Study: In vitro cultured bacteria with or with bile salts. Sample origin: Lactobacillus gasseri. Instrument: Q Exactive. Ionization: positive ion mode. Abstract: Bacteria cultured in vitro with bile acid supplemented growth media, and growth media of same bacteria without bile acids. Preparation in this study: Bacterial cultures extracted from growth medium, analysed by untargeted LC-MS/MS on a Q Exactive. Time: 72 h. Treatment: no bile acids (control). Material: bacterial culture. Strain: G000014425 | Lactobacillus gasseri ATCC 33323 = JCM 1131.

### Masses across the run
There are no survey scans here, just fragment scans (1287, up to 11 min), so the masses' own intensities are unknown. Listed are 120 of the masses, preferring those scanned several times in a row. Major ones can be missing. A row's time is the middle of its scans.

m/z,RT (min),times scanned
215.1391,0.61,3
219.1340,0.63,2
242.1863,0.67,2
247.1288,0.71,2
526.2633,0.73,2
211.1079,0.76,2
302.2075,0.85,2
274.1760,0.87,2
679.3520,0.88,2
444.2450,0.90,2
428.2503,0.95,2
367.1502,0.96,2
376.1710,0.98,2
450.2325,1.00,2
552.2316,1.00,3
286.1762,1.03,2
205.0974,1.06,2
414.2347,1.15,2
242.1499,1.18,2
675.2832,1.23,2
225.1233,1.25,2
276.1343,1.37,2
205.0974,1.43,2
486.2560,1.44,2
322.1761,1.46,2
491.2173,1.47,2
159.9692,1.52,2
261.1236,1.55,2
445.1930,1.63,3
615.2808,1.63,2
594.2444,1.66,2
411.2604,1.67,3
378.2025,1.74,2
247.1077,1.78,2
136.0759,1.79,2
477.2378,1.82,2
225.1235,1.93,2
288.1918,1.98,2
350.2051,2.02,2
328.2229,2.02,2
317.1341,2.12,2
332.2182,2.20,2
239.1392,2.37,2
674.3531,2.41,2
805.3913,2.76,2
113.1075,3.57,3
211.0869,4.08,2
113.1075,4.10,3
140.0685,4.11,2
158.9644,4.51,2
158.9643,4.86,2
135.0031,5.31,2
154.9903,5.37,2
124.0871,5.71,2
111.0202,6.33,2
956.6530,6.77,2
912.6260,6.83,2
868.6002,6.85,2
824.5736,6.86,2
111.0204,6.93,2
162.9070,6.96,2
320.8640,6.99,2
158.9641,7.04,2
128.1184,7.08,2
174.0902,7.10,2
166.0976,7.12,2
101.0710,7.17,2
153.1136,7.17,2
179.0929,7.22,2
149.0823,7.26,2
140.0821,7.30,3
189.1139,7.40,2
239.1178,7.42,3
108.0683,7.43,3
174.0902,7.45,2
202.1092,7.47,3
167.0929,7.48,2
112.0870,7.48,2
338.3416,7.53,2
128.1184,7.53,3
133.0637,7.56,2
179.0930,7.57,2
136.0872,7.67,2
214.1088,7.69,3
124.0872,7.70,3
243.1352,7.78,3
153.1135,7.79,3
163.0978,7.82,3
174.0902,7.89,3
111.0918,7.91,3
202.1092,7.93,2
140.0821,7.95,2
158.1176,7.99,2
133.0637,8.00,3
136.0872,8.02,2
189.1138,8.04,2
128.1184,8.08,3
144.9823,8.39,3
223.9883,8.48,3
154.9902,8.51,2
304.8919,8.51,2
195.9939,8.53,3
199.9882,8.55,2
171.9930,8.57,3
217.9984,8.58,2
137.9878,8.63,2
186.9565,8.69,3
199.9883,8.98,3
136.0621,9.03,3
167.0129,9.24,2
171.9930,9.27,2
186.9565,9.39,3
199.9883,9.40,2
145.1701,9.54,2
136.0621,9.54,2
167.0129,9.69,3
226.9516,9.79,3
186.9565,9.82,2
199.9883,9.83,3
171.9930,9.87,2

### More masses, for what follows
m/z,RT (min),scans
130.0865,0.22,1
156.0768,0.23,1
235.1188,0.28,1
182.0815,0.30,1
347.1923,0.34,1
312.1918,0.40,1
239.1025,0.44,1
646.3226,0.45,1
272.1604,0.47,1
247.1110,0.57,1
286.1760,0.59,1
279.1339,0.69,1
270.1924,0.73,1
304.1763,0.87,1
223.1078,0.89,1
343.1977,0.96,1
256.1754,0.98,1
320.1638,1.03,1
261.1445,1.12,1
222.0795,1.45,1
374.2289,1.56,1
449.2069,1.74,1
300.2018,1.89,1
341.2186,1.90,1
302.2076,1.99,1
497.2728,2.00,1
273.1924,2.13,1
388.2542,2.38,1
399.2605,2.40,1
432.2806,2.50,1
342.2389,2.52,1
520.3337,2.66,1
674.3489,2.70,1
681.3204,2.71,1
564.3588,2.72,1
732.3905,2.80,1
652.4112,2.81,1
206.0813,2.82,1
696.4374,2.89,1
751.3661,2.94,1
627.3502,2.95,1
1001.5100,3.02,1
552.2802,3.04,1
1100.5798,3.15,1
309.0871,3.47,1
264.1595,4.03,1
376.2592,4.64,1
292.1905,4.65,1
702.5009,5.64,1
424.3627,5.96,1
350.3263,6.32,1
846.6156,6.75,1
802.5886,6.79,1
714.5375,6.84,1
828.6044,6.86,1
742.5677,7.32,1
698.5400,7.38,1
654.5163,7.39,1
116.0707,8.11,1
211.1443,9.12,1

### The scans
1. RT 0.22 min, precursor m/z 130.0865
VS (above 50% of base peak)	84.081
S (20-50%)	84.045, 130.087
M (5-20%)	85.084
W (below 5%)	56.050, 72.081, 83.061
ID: [M+H]+ of C6H11NO2; best candidate, uncertain: Pipecolic acid, O=C(O)C1CCCCN1. Confidence 0.70. Likely class: Carboxylic acids and derivatives.
Candidates for C6H11NO2 [M+H]+, with the chance of each:
Pipecolic acid, O=C(O)C1CCCCN1, p=0.70
something else, p=0.30

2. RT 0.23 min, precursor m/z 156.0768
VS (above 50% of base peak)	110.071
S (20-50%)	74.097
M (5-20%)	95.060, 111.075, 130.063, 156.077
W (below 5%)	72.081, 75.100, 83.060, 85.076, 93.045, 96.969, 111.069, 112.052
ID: Best structure, with high confidence: histidine, NC(Cc1c[nH]cn1)C(=O)O (C6H9N3O2, [M+H]+). Confidence 0.90. Likely class: Carboxylic acids and derivatives.
Candidates for C6H9N3O2 [M+H]+, with the chance of each:
histidine, NC(Cc1c[nH]cn1)C(=O)O, p=0.90
something else, p=0.10

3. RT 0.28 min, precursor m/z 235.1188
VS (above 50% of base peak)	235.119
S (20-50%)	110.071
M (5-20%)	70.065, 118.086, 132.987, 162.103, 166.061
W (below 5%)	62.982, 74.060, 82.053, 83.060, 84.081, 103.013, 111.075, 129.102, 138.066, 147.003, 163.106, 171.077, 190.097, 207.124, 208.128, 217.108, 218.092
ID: Likely Cyclo(his-pro), O=C1C(Cc2cnc[nH]2)N=C(O)C2CCCN12 (C11H14N4O2, [M+H]+). Confidence 0.82. Likely class: Carboxylic acids and derivatives.
Candidates for C11H14N4O2 [M+H]+, with the chance of each:
Cyclo(his-pro), O=C1C(Cc2cnc[nH]2)N=C(O)C2CCCN12, p=0.82
something else, p=0.18

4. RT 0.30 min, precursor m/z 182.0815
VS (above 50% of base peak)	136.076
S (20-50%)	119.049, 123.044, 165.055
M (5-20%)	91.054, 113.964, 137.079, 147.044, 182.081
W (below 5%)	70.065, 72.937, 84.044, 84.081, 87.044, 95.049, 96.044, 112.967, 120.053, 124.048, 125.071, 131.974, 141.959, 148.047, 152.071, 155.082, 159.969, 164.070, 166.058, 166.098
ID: [M+H]+ of Tyrosine (C9H11NO3); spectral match. NC(Cc1ccc(O)cc1)C(=O)O. Belongs to Organic acids and derivatives / Carboxylic acids and derivatives.

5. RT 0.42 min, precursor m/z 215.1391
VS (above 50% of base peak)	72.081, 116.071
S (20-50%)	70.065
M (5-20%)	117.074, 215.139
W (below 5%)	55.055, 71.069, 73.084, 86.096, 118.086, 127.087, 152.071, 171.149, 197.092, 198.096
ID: C10H18N2O3, seen as [M+H]+. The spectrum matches Valylproline, C1CCN(C(=O)C(N)C(C)C)C1C(=O)O (MSI level 2). Belongs to Carboxylic acids and derivatives.

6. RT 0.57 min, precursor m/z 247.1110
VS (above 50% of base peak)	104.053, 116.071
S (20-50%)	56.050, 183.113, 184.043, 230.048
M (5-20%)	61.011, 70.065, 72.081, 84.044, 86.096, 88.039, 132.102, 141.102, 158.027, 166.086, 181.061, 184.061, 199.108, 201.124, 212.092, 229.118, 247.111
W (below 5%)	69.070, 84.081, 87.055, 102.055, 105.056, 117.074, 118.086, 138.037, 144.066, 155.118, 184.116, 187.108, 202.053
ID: Tentatively Methionylproline, CSCCC(N)C(=O)N1CCCC1C(=O)O or a related isomer (C10H18N2O3S, [M+H]+). Confidence 0.69. Likely class: Carboxylic acids and derivatives.

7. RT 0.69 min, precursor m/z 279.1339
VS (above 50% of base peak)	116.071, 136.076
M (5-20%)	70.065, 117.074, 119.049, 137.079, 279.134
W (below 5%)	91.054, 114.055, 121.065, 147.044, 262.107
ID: Putatively tyrosyl-proline (C14H18N2O4, [M+H]+): NC(Cc1ccc(O)cc1)C(=O)N1CCCC1C(=O)O. Class: Organic acids and derivatives / Carboxylic acids and derivatives.

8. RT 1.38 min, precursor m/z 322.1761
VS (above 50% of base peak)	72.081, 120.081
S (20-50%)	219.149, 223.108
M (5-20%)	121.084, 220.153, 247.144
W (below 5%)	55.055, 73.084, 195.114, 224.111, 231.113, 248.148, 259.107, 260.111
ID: [M+H]+ of C16H23N3O4; probably Val-Phe-Gly, CC(C)C(N)C(=O)NC(Cc1ccccc1)C(=O)NCC(=O)O or a near isomer. Confidence 0.73. Likely class: Polypeptides.

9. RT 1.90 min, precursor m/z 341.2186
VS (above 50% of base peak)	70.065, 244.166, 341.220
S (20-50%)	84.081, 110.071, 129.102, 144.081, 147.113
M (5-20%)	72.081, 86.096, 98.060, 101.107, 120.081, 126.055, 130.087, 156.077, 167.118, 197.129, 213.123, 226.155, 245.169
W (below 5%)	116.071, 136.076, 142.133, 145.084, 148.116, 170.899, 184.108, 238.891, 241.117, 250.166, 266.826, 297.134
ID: Tentative: prolylprolyllysine (C16H28N4O4, [M+H]+), NCCCCC(NC(=O)C1CCCN1C(=O)C1CCCN1)C(=O)O, or a close isomer. Compound class: Polypeptides.

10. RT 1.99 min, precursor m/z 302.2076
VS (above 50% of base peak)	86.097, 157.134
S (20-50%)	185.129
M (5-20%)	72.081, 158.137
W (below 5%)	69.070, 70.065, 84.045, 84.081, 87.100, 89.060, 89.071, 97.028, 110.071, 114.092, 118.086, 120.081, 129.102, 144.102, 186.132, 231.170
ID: Tentatively Ala-Ile-Val, CCC(C)C(NC(=O)C(C)N)C(=O)NC(C(=O)O)C(C)C or a related isomer (C14H27N3O4, [M+H]+). Confidence 0.58.

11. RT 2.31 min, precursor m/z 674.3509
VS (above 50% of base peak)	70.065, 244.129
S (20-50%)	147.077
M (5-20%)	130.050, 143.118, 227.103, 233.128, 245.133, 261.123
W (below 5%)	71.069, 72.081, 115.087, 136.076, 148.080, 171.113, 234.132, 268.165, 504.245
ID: Tentatively CC(N)C(=O)NC(C(=O)N1CCCC1C(=O)NC(Cc1ccc(O)cc1)C(=O)N1CCCC1C(=O)NC(CCC(N)=O)C(=O)O)C(C)C or a related isomer (C32H47N7O9, [M+H]+). Confidence 0.56. Likely class: Carboxylic acids and derivatives.

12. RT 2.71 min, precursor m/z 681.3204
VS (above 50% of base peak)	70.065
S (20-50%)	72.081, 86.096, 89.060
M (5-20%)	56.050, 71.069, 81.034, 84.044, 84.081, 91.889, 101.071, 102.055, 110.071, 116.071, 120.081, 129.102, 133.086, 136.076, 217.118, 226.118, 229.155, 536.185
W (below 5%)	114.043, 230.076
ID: Tentatively CC(NC(=O)C(N)C(C)C)C(=O)N1CCCC1C(=O)NC(Cc1ccccc1)C(=O)N1CCCC1C(=O)NC(CCC(=O)O)C(=O)O or a related isomer (C32H46N6O9, [M+Na]+). Confidence 0.63. Likely class: Carboxylic acids and derivatives. This ion alone may not settle the call.

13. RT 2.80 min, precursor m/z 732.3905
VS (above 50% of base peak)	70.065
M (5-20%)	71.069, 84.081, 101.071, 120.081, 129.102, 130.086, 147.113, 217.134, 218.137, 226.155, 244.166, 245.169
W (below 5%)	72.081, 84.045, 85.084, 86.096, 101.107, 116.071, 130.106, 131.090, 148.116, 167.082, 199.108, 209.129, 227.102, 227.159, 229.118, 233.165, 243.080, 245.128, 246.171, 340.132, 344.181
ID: Tentatively CC(C)CC(NC(=O)C(NC(=O)C1CCCN1C(=O)C(N)CCC(=O)O)C(C)C)C(=O)NCC(=O)N1CCCC1C(=O)NC(C(=O)O)C(C)C or a related isomer (C33H55N7O10, [M+Na]+). This ion alone may not settle the call. Confidence 0.69.

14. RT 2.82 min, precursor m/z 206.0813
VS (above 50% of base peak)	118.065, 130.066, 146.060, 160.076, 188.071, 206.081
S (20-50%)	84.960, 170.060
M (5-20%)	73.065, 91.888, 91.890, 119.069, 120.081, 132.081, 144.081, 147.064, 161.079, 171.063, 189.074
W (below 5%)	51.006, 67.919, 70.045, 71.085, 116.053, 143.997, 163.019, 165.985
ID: [M+H]+ of Indolelactic acid (C11H11NO3); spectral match. O=C(O)C(O)Cc1c[nH]c2ccccc12. Compound class: Organoheterocyclic compounds > Indoles and derivatives.

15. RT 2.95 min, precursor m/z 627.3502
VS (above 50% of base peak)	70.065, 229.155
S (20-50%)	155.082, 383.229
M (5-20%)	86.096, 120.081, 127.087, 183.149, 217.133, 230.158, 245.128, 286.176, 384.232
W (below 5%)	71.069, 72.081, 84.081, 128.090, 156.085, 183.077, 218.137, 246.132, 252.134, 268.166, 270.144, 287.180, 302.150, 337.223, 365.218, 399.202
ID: [M+H]+ of C32H46N6O7; probably Isoleucine, L-prolyl-phenylalanyl-prolylglycyl-prolyl-, CCC(C)C(NC(=O)C1CCCN1C(=O)CNC(=O)C1CCCN1C(=O)C(Cc1ccccc1)NC(=O)C1CCCN1)C(=O)O or a near isomer. Confidence 0.74. Likely class: Polypeptides.

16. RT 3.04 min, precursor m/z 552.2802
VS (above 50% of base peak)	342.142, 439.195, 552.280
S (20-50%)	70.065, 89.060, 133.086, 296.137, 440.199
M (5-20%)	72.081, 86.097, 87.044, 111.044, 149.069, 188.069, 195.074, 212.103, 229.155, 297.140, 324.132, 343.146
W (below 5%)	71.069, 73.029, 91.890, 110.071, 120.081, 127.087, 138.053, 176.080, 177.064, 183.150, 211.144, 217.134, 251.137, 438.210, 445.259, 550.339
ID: Tentatively CCC(C)C(NC(=O)C1CCCN1C(=O)C(Cc1ccccc1)NC(=O)C1CCCN1C(=O)CN)C(=O)O or a related isomer (C27H39N5O6, [M+Na]+). Confidence 0.52.
Candidates for C27H39N5O6 [M+Na]+, with the chance of each:
CCC(C)C(NC(=O)C1CCCN1C(=O)C(Cc1ccccc1)NC(=O)C1CCCN1C(=O)CN)C(=O)O, p=0.14
CC(C)CC(NC(=O)C1CCCN1C(=O)C(Cc1ccccc1)NC(=O)C1CCCN1C(=O)CN)C(=O)O, p=0.06
something else, p=0.80

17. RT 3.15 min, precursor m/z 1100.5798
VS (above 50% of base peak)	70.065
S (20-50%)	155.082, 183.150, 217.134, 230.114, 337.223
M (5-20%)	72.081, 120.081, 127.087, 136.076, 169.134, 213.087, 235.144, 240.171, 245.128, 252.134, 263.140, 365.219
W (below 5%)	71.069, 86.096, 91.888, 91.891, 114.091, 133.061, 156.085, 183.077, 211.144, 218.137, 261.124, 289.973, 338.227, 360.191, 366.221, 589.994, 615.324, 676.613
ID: Tentatively CCC(C)C(NC(=O)C1CCCN1C(=O)CNC(=O)C1CCCN1C(=O)C(Cc1ccccc1)NC(=O)C1CCCN1C(=O)C(Cc1ccc(O)cc1)NC(=O)C(N)C(C)C)C(=O)N1CCCC1C(=O)NC(CC(N)=O)C(=O)O or a related isomer (C55H77N11O13, [M+H]+). Confidence 0.56. Likely class: Carboxylic acids and derivatives.

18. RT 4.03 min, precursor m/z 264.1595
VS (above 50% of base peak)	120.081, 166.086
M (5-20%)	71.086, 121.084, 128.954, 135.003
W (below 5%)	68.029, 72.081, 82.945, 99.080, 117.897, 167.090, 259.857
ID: Putatively Phe-C6:0 (C15H21NO3, [M+H]+): CCCCCC(=O)NC(Cc1ccccc1)C(=O)O

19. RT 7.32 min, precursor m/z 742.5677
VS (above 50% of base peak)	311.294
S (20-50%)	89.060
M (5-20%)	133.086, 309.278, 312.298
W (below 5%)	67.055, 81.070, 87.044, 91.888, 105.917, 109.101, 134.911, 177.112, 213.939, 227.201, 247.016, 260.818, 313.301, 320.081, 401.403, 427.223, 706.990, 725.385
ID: Tentatively CCCCCCCCCCCCCCCCCC(=O)OCCOCCOCCOCCOCCOCCOCCOCCOCCOCCO or a related isomer (C38H76O12, [M+NH4]+). Confidence 0.68. Likely class: Fatty Acyls.

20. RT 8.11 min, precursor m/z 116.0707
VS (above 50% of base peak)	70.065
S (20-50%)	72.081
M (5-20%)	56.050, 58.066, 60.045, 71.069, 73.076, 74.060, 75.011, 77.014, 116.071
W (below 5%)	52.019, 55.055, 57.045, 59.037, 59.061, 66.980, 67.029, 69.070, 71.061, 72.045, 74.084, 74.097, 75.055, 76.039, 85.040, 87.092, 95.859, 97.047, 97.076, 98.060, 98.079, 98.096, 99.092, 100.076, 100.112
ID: Likely Proline, O=C(O)C1CCCN1 (C5H9NO2, [M+H]+). Confidence 0.71.
Candidates for C5H9NO2 [M+H]+, with the chance of each:
Proline, O=C(O)C1CCCN1, p=0.71
2-(prop-1-enylamino)acetic acid, CC=CNCC(=O)O, p=0.05
something else, p=0.24

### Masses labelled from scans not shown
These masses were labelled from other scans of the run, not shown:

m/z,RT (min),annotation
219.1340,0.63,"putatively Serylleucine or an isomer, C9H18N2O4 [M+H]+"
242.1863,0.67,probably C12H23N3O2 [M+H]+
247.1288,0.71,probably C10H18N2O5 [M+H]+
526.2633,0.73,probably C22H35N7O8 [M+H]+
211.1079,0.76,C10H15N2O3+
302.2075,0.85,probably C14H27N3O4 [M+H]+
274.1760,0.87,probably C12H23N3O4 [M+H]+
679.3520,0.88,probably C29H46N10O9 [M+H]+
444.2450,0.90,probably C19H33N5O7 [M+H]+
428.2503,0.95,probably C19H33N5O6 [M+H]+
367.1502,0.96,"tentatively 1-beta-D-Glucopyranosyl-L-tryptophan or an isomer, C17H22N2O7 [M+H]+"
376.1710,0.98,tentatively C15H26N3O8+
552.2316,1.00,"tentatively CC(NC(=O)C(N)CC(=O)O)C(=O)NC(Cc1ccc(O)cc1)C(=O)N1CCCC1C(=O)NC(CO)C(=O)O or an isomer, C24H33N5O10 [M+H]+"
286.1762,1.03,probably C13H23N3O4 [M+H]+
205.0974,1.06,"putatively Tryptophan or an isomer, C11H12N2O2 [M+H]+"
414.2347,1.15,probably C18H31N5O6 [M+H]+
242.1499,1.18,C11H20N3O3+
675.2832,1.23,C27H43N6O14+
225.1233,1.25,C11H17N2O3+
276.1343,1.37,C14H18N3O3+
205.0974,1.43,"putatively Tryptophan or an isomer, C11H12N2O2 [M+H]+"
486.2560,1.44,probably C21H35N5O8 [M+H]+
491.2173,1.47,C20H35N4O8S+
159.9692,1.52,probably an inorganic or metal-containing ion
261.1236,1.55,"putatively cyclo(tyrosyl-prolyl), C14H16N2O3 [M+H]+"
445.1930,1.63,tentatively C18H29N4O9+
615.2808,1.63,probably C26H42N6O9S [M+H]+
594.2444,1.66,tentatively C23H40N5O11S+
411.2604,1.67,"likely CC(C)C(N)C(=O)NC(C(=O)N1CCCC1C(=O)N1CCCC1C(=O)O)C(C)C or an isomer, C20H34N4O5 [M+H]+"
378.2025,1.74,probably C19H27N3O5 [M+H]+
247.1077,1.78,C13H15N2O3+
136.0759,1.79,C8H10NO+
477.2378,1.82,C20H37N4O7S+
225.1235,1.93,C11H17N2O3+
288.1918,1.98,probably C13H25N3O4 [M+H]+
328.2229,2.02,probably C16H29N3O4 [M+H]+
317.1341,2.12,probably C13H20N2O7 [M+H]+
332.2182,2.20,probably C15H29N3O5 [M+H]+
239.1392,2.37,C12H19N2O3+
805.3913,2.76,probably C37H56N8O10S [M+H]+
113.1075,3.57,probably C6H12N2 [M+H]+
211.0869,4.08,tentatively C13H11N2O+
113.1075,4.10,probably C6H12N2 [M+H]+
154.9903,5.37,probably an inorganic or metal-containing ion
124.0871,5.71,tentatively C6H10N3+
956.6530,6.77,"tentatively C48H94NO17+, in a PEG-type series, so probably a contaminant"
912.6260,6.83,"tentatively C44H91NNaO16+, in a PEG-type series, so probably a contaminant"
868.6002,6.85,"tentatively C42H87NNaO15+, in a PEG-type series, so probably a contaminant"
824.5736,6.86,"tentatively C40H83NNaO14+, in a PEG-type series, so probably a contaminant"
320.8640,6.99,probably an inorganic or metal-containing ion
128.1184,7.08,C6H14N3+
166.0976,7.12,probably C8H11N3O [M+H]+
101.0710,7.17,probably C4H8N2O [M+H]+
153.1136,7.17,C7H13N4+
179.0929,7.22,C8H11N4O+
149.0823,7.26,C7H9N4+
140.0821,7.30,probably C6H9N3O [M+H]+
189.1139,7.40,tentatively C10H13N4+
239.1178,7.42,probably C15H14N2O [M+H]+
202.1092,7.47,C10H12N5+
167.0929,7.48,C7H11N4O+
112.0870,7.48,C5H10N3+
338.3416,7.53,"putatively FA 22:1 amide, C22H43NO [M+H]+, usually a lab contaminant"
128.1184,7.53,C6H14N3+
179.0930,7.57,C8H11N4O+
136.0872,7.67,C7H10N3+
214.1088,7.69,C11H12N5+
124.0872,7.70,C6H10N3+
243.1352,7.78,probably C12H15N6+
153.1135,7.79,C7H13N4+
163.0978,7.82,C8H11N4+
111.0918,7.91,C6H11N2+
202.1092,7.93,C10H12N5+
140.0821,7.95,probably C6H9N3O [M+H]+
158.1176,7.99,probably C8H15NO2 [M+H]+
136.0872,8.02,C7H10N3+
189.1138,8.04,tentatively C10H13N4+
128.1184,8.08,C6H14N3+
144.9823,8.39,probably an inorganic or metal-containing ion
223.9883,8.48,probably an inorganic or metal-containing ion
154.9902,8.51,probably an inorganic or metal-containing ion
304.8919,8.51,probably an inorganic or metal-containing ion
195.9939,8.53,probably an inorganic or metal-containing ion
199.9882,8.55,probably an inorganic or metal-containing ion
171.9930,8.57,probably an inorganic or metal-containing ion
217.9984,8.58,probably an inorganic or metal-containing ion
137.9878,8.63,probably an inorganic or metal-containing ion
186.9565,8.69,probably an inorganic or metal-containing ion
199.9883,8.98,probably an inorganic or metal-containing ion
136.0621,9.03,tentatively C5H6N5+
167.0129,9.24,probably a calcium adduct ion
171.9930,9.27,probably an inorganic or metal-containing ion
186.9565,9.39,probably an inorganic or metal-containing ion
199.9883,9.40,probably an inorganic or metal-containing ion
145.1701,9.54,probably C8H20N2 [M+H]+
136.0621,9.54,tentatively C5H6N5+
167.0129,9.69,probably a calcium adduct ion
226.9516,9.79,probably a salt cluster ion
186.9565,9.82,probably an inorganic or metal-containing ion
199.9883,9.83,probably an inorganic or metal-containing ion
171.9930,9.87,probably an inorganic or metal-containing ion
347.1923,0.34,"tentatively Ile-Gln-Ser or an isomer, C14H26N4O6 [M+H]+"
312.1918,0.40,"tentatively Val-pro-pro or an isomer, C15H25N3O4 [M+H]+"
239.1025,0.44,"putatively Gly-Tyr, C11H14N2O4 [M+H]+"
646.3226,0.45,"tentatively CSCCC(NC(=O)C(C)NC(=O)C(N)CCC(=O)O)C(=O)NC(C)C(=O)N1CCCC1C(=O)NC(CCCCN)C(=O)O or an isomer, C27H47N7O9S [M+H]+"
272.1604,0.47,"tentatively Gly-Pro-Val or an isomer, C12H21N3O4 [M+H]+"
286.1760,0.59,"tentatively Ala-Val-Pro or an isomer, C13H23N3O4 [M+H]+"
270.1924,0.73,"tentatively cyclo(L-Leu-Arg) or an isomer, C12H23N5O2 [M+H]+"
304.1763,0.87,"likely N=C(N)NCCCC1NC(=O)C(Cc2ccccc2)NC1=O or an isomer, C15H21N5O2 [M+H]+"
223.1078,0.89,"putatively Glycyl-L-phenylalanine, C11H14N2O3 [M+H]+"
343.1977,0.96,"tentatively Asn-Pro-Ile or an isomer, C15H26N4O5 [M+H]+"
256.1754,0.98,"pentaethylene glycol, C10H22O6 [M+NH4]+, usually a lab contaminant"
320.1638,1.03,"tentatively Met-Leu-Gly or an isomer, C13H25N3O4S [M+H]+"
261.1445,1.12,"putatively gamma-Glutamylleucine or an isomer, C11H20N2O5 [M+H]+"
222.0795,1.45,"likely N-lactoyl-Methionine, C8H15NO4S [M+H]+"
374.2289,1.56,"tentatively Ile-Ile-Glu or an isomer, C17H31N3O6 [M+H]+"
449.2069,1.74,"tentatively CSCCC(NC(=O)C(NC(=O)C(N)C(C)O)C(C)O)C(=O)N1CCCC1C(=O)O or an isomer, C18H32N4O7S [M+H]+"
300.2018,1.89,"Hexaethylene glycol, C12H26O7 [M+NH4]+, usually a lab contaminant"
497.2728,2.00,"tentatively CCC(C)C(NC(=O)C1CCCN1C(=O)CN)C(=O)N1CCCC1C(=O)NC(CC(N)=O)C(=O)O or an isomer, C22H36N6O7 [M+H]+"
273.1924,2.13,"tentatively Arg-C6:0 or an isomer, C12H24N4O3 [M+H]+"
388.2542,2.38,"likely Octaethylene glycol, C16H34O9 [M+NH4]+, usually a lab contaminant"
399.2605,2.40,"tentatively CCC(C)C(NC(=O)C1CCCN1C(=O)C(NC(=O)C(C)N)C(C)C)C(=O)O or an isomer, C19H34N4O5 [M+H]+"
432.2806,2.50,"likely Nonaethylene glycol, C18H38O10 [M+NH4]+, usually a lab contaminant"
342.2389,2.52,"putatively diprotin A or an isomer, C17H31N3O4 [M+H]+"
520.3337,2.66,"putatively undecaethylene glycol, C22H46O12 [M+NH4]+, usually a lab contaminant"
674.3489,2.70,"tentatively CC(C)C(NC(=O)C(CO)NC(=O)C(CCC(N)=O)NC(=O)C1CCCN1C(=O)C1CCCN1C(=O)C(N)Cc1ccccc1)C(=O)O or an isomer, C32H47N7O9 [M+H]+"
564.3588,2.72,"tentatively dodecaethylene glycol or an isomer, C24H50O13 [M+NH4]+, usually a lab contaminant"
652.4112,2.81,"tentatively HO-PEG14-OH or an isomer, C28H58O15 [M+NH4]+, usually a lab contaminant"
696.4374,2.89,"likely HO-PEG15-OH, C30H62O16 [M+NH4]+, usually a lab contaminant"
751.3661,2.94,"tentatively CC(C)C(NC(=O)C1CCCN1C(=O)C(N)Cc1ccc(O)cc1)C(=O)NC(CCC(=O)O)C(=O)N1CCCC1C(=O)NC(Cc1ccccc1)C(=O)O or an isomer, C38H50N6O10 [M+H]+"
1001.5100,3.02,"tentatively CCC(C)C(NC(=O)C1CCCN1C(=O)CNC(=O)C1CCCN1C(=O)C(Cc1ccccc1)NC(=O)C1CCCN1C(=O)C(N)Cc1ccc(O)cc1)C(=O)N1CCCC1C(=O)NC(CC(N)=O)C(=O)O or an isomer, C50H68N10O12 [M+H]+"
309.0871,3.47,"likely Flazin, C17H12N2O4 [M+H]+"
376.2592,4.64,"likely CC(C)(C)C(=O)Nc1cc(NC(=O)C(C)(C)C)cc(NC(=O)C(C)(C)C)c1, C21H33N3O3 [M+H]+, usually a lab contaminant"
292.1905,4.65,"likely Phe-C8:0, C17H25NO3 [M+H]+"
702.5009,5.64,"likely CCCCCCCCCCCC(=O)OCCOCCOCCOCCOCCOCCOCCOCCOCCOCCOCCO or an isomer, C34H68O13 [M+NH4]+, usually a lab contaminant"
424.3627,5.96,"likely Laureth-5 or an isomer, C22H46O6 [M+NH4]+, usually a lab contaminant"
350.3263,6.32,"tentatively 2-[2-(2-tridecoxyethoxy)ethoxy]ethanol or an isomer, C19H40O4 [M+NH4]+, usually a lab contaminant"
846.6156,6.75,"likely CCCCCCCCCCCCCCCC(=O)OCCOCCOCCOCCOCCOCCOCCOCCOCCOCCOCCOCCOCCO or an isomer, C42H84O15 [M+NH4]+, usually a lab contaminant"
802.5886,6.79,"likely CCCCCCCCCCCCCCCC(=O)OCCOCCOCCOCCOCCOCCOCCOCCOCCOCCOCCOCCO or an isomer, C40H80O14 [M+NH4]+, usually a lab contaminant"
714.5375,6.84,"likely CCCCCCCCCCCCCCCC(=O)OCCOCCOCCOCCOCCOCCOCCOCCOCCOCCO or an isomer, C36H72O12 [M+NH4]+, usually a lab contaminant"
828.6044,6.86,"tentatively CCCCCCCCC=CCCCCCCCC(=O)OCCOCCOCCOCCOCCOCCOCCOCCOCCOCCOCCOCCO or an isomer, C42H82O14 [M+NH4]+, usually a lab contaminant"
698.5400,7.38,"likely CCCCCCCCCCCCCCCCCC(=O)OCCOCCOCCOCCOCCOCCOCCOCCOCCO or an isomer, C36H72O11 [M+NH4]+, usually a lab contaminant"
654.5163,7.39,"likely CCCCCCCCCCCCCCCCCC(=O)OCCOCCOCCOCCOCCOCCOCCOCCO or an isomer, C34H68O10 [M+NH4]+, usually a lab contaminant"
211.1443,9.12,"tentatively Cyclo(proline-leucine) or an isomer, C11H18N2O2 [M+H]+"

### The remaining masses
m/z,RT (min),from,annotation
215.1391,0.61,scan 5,"putatively Valylproline, C10H18N2O3 [M+H]+"
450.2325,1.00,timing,probably [M+Na]+ of the molecule that gives 428.2503 (C19H33N5O6)
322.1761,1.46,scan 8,"likely Val-Phe-Gly or an isomer, C16H23N3O4 [M+H]+"
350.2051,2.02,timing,probably [M+Na]+ of the molecule that gives 328.2229 (C16H29N3O4)
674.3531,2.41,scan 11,"tentatively CC(N)C(=O)NC(C(=O)N1CCCC1C(=O)NC(Cc1ccc(O)cc1)C(=O)N1CCCC1C(=O)NC(CCC(N)=O)C(=O)O)C(C)C or an isomer, C32H47N7O9 [M+H]+"
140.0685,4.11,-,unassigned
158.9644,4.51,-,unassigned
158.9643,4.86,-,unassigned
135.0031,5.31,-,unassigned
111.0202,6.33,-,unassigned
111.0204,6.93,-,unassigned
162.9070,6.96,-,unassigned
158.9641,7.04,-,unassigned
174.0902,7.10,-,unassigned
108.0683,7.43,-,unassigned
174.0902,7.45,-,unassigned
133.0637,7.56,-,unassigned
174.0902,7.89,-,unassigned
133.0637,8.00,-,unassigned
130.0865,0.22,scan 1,"tentatively Pipecolic acid, C6H11NO2 [M+H]+"
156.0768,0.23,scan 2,"histidine, C6H9N3O2 [M+H]+"
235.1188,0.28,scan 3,"likely Cyclo(his-pro), C11H14N4O2 [M+H]+"
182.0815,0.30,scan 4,"putatively Tyrosine, C9H11NO3 [M+H]+"
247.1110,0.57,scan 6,"tentatively Methionylproline or an isomer, C10H18N2O3S [M+H]+"
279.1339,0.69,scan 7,"putatively tyrosyl-proline, C14H18N2O4 [M+H]+"
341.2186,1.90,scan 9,"tentatively prolylprolyllysine or an isomer, C16H28N4O4 [M+H]+"
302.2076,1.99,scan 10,"tentatively Ala-Ile-Val or an isomer, C14H27N3O4 [M+H]+"
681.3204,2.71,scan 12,"tentatively CC(NC(=O)C(N)C(C)C)C(=O)N1CCCC1C(=O)NC(Cc1ccccc1)C(=O)N1CCCC1C(=O)NC(CCC(=O)O)C(=O)O or an isomer, C32H46N6O9 [M+Na]+"
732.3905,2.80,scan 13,"tentatively CC(C)CC(NC(=O)C(NC(=O)C1CCCN1C(=O)C(N)CCC(=O)O)C(C)C)C(=O)NCC(=O)N1CCCC1C(=O)NC(C(=O)O)C(C)C or an isomer, C33H55N7O10 [M+Na]+"
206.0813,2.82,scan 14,"putatively Indolelactic acid, C11H11NO3 [M+H]+"
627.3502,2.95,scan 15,"likely Isoleucine, L-prolyl-phenylalanyl-prolylglycyl-prolyl- or an isomer, C32H46N6O7 [M+H]+"
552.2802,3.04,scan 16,"tentatively CCC(C)C(NC(=O)C1CCCN1C(=O)C(Cc1ccccc1)NC(=O)C1CCCN1C(=O)CN)C(=O)O or an isomer, C27H39N5O6 [M+Na]+"
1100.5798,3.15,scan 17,"tentatively CCC(C)C(NC(=O)C1CCCN1C(=O)CNC(=O)C1CCCN1C(=O)C(Cc1ccccc1)NC(=O)C1CCCN1C(=O)C(Cc1ccc(O)cc1)NC(=O)C(N)C(C)C)C(=O)N1CCCC1C(=O)NC(CC(N)=O)C(=O)O or an isomer, C55H77N11O13 [M+H]+"
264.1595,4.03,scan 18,"putatively Phe-C6:0, C15H21NO3 [M+H]+"
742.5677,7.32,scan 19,"tentatively CCCCCCCCCCCCCCCCCC(=O)OCCOCCOCCOCCOCCOCCOCCOCCOCCOCCO or an isomer, C38H76O12 [M+NH4]+, usually a lab contaminant"
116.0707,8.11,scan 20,"likely Proline, C5H9NO2 [M+H]+"

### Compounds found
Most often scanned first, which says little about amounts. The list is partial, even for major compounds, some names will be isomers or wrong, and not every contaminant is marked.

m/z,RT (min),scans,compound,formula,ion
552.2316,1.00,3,tentatively CC(NC(=O)C(N)CC(=O)O)C(=O)NC(Cc1ccc(O)cc1)C(=O)N1CCCC1C(=O)NC(CO)C(=O)O or an isomer,C24H33N5O10,[M+H]+
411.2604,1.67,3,likely CC(C)C(N)C(=O)NC(C(=O)N1CCCC1C(=O)N1CCCC1C(=O)O)C(C)C or an isomer,C20H34N4O5,[M+H]+
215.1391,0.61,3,putatively Valylproline,C10H18N2O3,[M+H]+
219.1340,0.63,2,putatively Serylleucine or an isomer,C9H18N2O4,[M+H]+
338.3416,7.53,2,"putatively FA 22:1 amide, usually a lab contaminant",C22H43NO,[M+H]+
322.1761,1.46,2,likely Val-Phe-Gly or an isomer,C16H23N3O4,[M+H]+
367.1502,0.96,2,tentatively 1-beta-D-Glucopyranosyl-L-tryptophan or an isomer,C17H22N2O7,[M+H]+
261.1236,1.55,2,putatively cyclo(tyrosyl-prolyl),C14H16N2O3,[M+H]+
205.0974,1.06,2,putatively Tryptophan or an isomer,C11H12N2O2,[M+H]+
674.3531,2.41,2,tentatively CC(N)C(=O)NC(C(=O)N1CCCC1C(=O)NC(Cc1ccc(O)cc1)C(=O)N1CCCC1C(=O)NC(CCC(N)=O)C(=O)O)C(C)C or an isomer,C32H47N7O9,[M+H]+
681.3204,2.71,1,tentatively CC(NC(=O)C(N)C(C)C)C(=O)N1CCCC1C(=O)NC(Cc1ccccc1)C(=O)N1CCCC1C(=O)NC(CCC(=O)O)C(=O)O or an isomer,C32H46N6O9,[M+Na]+
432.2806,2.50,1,"likely Nonaethylene glycol, usually a lab contaminant",C18H38O10,[M+NH4]+
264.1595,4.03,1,putatively Phe-C6:0,C15H21NO3,[M+H]+
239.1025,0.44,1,putatively Gly-Tyr,C11H14N2O4,[M+H]+
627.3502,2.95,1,"likely Isoleucine, L-prolyl-phenylalanyl-prolylglycyl-prolyl- or an isomer",C32H46N6O7,[M+H]+
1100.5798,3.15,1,tentatively CCC(C)C(NC(=O)C1CCCN1C(=O)CNC(=O)C1CCCN1C(=O)C(Cc1ccccc1)NC(=O)C1CCCN1C(=O)C(Cc1ccc(O)cc1)NC(=O)C(N)C(C)C)C(=O)N1CCCC1C(=O)NC(CC(N)=O)C(=O)O or an isomer,C55H77N11O13,[M+H]+
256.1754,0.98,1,"pentaethylene glycol, usually a lab contaminant",C10H22O6,[M+NH4]+
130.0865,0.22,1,tentatively Pipecolic acid,C6H11NO2,[M+H]+
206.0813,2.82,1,putatively Indolelactic acid,C11H11NO3,[M+H]+
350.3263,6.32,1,"tentatively 2-[2-(2-tridecoxyethoxy)ethoxy]ethanol or an isomer, usually a lab contaminant",C19H40O4,[M+NH4]+
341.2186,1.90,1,tentatively prolylprolyllysine or an isomer,C16H28N4O4,[M+H]+
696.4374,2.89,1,"likely HO-PEG15-OH, usually a lab contaminant",C30H62O16,[M+NH4]+
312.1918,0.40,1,tentatively Val-pro-pro or an isomer,C15H25N3O4,[M+H]+
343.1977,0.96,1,tentatively Asn-Pro-Ile or an isomer,C15H26N4O5,[M+H]+
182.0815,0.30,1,putatively Tyrosine,C9H11NO3,[M+H]+
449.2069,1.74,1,tentatively CSCCC(NC(=O)C(NC(=O)C(N)C(C)O)C(C)O)C(=O)N1CCCC1C(=O)O or an isomer,C18H32N4O7S,[M+H]+
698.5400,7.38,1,"likely CCCCCCCCCCCCCCCCCC(=O)OCCOCCOCCOCCOCCOCCOCCOCCOCCO or an isomer, usually a lab contaminant",C36H72O11,[M+NH4]+
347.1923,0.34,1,tentatively Ile-Gln-Ser or an isomer,C14H26N4O6,[M+H]+
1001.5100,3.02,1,tentatively CCC(C)C(NC(=O)C1CCCN1C(=O)CNC(=O)C1CCCN1C(=O)C(Cc1ccccc1)NC(=O)C1CCCN1C(=O)C(N)Cc1ccc(O)cc1)C(=O)N1CCCC1C(=O)NC(CC(N)=O)C(=O)O or an isomer,C50H68N10O12,[M+H]+
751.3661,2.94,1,tentatively CC(C)C(NC(=O)C1CCCN1C(=O)C(N)Cc1ccc(O)cc1)C(=O)NC(CCC(=O)O)C(=O)N1CCCC1C(=O)NC(Cc1ccccc1)C(=O)O or an isomer,C38H50N6O10,[M+H]+
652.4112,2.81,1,"tentatively HO-PEG14-OH or an isomer, usually a lab contaminant",C28H58O15,[M+NH4]+
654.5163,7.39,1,"likely CCCCCCCCCCCCCCCCCC(=O)OCCOCCOCCOCCOCCOCCOCCOCCO or an isomer, usually a lab contaminant",C34H68O10,[M+NH4]+
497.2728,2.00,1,tentatively CCC(C)C(NC(=O)C1CCCN1C(=O)CN)C(=O)N1CCCC1C(=O)NC(CC(N)=O)C(=O)O or an isomer,C22H36N6O7,[M+H]+
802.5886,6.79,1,"likely CCCCCCCCCCCCCCCC(=O)OCCOCCOCCOCCOCCOCCOCCOCCOCCOCCOCCOCCO or an isomer, usually a lab contaminant",C40H80O14,[M+NH4]+
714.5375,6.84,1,"likely CCCCCCCCCCCCCCCC(=O)OCCOCCOCCOCCOCCOCCOCCOCCOCCOCCO or an isomer, usually a lab contaminant",C36H72O12,[M+NH4]+
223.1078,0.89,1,putatively Glycyl-L-phenylalanine,C11H14N2O3,[M+H]+
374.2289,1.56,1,tentatively Ile-Ile-Glu or an isomer,C17H31N3O6,[M+H]+
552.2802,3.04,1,tentatively CCC(C)C(NC(=O)C1CCCN1C(=O)C(Cc1ccccc1)NC(=O)C1CCCN1C(=O)CN)C(=O)O or an isomer,C27H39N5O6,[M+Na]+
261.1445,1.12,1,putatively gamma-Glutamylleucine or an isomer,C11H20N2O5,[M+H]+
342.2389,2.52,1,putatively diprotin A or an isomer,C17H31N3O4,[M+H]+
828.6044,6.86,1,"tentatively CCCCCCCCC=CCCCCCCCC(=O)OCCOCCOCCOCCOCCOCCOCCOCCOCCOCCOCCOCCO or an isomer, usually a lab contaminant",C42H82O14,[M+NH4]+
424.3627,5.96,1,"likely Laureth-5 or an isomer, usually a lab contaminant",C22H46O6,[M+NH4]+
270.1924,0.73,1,tentatively cyclo(L-Leu-Arg) or an isomer,C12H23N5O2,[M+H]+
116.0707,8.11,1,likely Proline,C5H9NO2,[M+H]+
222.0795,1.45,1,likely N-lactoyl-Methionine,C8H15NO4S,[M+H]+
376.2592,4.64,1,"likely CC(C)(C)C(=O)Nc1cc(NC(=O)C(C)(C)C)cc(NC(=O)C(C)(C)C)c1, usually a lab contaminant",C21H33N3O3,[M+H]+
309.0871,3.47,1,likely Flazin,C17H12N2O4,[M+H]+
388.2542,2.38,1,"likely Octaethylene glycol, usually a lab contaminant",C16H34O9,[M+NH4]+
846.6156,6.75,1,"likely CCCCCCCCCCCCCCCC(=O)OCCOCCOCCOCCOCCOCCOCCOCCOCCOCCOCCOCCOCCO or an isomer, usually a lab contaminant",C42H84O15,[M+NH4]+
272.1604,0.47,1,tentatively Gly-Pro-Val or an isomer,C12H21N3O4,[M+H]+
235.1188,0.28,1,likely Cyclo(his-pro),C11H14N4O2,[M+H]+
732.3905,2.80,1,tentatively CC(C)CC(NC(=O)C(NC(=O)C1CCCN1C(=O)C(N)CCC(=O)O)C(C)C)C(=O)NCC(=O)N1CCCC1C(=O)NC(C(=O)O)C(C)C or an isomer,C33H55N7O10,[M+Na]+
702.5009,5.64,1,"likely CCCCCCCCCCCC(=O)OCCOCCOCCOCCOCCOCCOCCOCCOCCOCCOCCO or an isomer, usually a lab contaminant",C34H68O13,[M+NH4]+
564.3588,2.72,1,"tentatively dodecaethylene glycol or an isomer, usually a lab contaminant",C24H50O13,[M+NH4]+
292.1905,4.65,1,likely Phe-C8:0,C17H25NO3,[M+H]+
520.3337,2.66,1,"putatively undecaethylene glycol, usually a lab contaminant",C22H46O12,[M+NH4]+
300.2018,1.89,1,"Hexaethylene glycol, usually a lab contaminant",C12H26O7,[M+NH4]+
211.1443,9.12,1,tentatively Cyclo(proline-leucine) or an isomer,C11H18N2O2,[M+H]+
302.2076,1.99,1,tentatively Ala-Ile-Val or an isomer,C14H27N3O4,[M+H]+
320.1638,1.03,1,tentatively Met-Leu-Gly or an isomer,C13H25N3O4S,[M+H]+
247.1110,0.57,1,tentatively Methionylproline or an isomer,C10H18N2O3S,[M+H]+
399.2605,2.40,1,tentatively CCC(C)C(NC(=O)C1CCCN1C(=O)C(NC(=O)C(C)N)C(C)C)C(=O)O or an isomer,C19H34N4O5,[M+H]+
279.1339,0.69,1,putatively tyrosyl-proline,C14H18N2O4,[M+H]+
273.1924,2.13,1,tentatively Arg-C6:0 or an isomer,C12H24N4O3,[M+H]+
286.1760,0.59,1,tentatively Ala-Val-Pro or an isomer,C13H23N3O4,[M+H]+
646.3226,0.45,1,tentatively CSCCC(NC(=O)C(C)NC(=O)C(N)CCC(=O)O)C(=O)NC(C)C(=O)N1CCCC1C(=O)NC(CCCCN)C(=O)O or an isomer,C27H47N7O9S,[M+H]+
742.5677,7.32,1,"tentatively CCCCCCCCCCCCCCCCCC(=O)OCCOCCOCCOCCOCCOCCOCCOCCOCCOCCO or an isomer, usually a lab contaminant",C38H76O12,[M+NH4]+
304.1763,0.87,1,likely N=C(N)NCCCC1NC(=O)C(Cc2ccccc2)NC1=O or an isomer,C15H21N5O2,[M+H]+
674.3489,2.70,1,tentatively CC(C)C(NC(=O)C(CO)NC(=O)C(CCC(N)=O)NC(=O)C1CCCN1C(=O)C1CCCN1C(=O)C(N)Cc1ccccc1)C(=O)O or an isomer,C32H47N7O9,[M+H]+
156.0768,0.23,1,histidine,C6H9N3O2,[M+H]+